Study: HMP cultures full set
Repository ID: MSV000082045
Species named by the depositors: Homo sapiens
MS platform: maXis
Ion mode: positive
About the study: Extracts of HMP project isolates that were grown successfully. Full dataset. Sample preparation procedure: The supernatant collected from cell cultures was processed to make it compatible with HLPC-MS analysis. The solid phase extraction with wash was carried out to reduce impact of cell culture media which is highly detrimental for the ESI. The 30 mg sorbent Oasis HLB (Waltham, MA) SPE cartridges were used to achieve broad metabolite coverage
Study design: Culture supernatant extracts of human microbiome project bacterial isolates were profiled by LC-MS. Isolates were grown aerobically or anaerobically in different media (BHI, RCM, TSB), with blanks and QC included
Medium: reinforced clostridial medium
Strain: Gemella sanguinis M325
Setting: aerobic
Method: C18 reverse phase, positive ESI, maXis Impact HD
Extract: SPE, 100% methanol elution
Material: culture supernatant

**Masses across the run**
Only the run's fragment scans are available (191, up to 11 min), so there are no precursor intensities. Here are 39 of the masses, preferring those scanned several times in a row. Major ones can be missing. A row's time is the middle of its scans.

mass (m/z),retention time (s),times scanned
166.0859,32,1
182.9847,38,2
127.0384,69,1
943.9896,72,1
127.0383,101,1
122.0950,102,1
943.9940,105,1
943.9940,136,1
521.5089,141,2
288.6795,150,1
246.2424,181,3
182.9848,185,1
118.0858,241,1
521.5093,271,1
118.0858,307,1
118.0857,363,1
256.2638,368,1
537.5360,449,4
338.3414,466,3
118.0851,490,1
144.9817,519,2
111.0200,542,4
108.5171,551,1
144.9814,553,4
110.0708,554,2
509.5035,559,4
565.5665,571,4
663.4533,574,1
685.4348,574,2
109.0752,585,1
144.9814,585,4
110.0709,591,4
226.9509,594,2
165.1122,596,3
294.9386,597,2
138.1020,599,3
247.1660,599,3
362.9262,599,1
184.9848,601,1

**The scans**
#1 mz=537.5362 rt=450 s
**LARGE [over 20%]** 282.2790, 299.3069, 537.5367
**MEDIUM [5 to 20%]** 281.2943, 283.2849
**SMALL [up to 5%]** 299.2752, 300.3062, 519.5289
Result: [M+H]+ of C34H68N2O2; a weak lead is N-[2-(hexadecanoylamino)ethyl]hexadecanamide, CCCCCCCCCCCCCCCC(=O)NCCNC(=O)CCCCCCCCCCCCCCC or something close to it. Class: Fatty Acyls.
Fragment ions: 537.5367: C34H69N2O2+ (precursor); 299.3069: C18H39N2O+; 282.2790: C18H36NO+; 281.2943: C18H37N2+

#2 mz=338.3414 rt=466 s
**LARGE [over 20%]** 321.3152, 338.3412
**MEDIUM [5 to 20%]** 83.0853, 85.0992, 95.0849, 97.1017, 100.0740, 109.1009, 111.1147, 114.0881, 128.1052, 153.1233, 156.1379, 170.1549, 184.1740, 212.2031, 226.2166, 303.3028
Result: Ion C22H44NO+, likely [M+H]+ of C22H43NO; structure open. This scan alone may not settle the call.
Fragment ions: 338.3412: C22H44NO+ (precursor); 321.3152: C22H41O+ loss of NH3; 303.3028: C22H39+ loss of H2O + NH3; 226.2166: C14H28NO+ loss of C8H16; 156.1379: C9H18NO+ loss of C13H26; 109.1009: C8H13+; 97.1017: C7H13+; 95.0849: C7H11+; 83.0853: C6H11+

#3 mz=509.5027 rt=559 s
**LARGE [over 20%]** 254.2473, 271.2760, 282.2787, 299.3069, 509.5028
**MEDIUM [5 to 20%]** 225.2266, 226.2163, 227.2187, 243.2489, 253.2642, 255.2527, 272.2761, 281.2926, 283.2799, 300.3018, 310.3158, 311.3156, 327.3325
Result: Ion C32H65N2O2+, likely [M+H]+ of C32H64N2O2; structure open. Class: Fatty Acyls.
Fragment ions: 509.5028: C32H65N2O2+ (precursor); 299.3069: C18H39N2O+; 282.2787: C18H36NO+; 281.2926: C18H37N2+; 254.2473: C16H32NO+; 253.2642: C16H33N2+; 226.2163: C14H28NO+
Candidates for C32H64N2O2 [M+H]+, with the chance of each: N-[2-(tetradecanoylamino)ethyl]hexadecanamide, CCCCCCCCCCCCCCCC(=O)NCCNC(=O)CCCCCCCCCCCCC (0.50); other (0.50)

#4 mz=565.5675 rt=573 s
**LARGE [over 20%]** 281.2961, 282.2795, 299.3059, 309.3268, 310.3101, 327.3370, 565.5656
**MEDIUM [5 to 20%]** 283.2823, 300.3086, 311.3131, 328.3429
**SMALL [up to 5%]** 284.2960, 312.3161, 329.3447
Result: Likely N-[2-(hexadecanoylamino)ethyl]octadecanamide, CCCCCCCCCCCCCCCCCC(=O)NCCNC(=O)CCCCCCCCCCCCCCC or a close isomer (C36H72N2O2, [M+H]+).
Fragment ions: 565.5656: C36H73N2O2+ (precursor); 327.3370: C20H43N2O+; 310.3101: C20H40NO+; 309.3268: C20H41N2+; 299.3059: C18H39N2O+; 282.2795: C18H36NO+; 281.2961: C18H37N2+

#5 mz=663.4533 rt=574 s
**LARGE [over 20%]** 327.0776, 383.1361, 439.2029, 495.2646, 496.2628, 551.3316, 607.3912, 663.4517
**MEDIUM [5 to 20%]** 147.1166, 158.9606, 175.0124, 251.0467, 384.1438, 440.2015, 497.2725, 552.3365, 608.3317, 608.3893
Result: [M+H]+ of C42H63O4P, probably Tris(2,4-di-tert-butylphenyl)phosphate, CC(C)(C)c1ccc(OP(=O)(Oc2ccc(C(C)(C)C)cc2C(C)(C)C)Oc2ccc(C(C)(C)C)cc2C(C)(C)C)c(C(C)(C)C)c1.
Fragment ions: 663.4517: C42H64O4P+ (precursor); 607.3912: C38H56O4P+ loss of C4H8; 495.2646: C30H40O4P+ loss of C12H24; 439.2029: C26H32O4P+; 147.1166: C11H15+
Candidates for C42H63O4P [M+H]+, with the chance of each: Tris(2,4-di-tert-butylphenyl)phosphate, CC(C)(C)c1ccc(OP(=O)(Oc2ccc(C(C)(C)C)cc2C(C)(C)C)Oc2ccc(C(C)(C)C)cc2C(C)(C)C)c(C(C)(C)C)c1 (0.80); other (0.20)

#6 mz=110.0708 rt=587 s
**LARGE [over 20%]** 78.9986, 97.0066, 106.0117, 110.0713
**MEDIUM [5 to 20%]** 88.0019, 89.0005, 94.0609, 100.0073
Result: Ion C5H8N3+, likely [M+H]+ of C5H7N3; structure open.

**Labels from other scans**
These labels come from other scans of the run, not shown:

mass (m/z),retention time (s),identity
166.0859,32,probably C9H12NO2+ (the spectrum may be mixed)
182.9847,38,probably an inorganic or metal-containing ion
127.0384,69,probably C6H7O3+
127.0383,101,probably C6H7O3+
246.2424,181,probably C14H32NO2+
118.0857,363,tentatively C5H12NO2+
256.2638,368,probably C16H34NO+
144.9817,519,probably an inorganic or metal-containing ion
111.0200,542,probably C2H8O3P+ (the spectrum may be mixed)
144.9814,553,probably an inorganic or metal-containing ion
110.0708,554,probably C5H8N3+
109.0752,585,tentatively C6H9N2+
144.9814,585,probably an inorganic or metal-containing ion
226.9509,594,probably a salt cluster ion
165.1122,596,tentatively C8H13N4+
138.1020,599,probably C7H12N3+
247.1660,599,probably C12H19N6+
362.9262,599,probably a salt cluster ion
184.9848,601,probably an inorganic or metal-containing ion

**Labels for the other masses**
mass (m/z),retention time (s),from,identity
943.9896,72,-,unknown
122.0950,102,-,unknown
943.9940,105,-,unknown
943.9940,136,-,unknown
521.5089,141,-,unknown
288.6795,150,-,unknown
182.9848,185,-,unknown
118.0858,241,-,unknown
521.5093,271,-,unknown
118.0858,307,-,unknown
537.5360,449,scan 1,"tentatively N-[2-(hexadecanoylamino)ethyl]hexadecanamide or an isomer, C34H68N2O2 [M+H]+, usually a lab contaminant"
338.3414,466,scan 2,probably C22H43NO [M+H]+
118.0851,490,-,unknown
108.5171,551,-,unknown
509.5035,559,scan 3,probably C32H64N2O2 [M+H]+
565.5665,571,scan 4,"likely N-[2-(hexadecanoylamino)ethyl]octadecanamide or an isomer, C36H72N2O2 [M+H]+, usually a lab contaminant"
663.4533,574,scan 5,"likely Tris(2,4-di-tert-butylphenyl)phosphate, C42H63O4P [M+H]+, usually a lab contaminant"
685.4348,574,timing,"probably [M+Na]+ of the molecule that gives 663.4533 (likely Tris(2,4-di-tert-butylphenyl)phosphate), usually a lab contaminant"
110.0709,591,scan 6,probably C5H7N3 [M+H]+
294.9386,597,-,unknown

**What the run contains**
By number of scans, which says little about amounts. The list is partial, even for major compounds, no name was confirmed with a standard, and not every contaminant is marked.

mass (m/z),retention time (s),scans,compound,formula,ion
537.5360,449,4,"tentatively N-[2-(hexadecanoylamino)ethyl]hexadecanamide or an isomer, usually a lab contaminant",C34H68N2O2,[M+H]+
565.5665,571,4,"likely N-[2-(hexadecanoylamino)ethyl]octadecanamide or an isomer, usually a lab contaminant",C36H72N2O2,[M+H]+
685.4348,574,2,"likely Tris(2,4-di-tert-butylphenyl)phosphate, usually a lab contaminant",C42H63O4P,probably [M+Na]+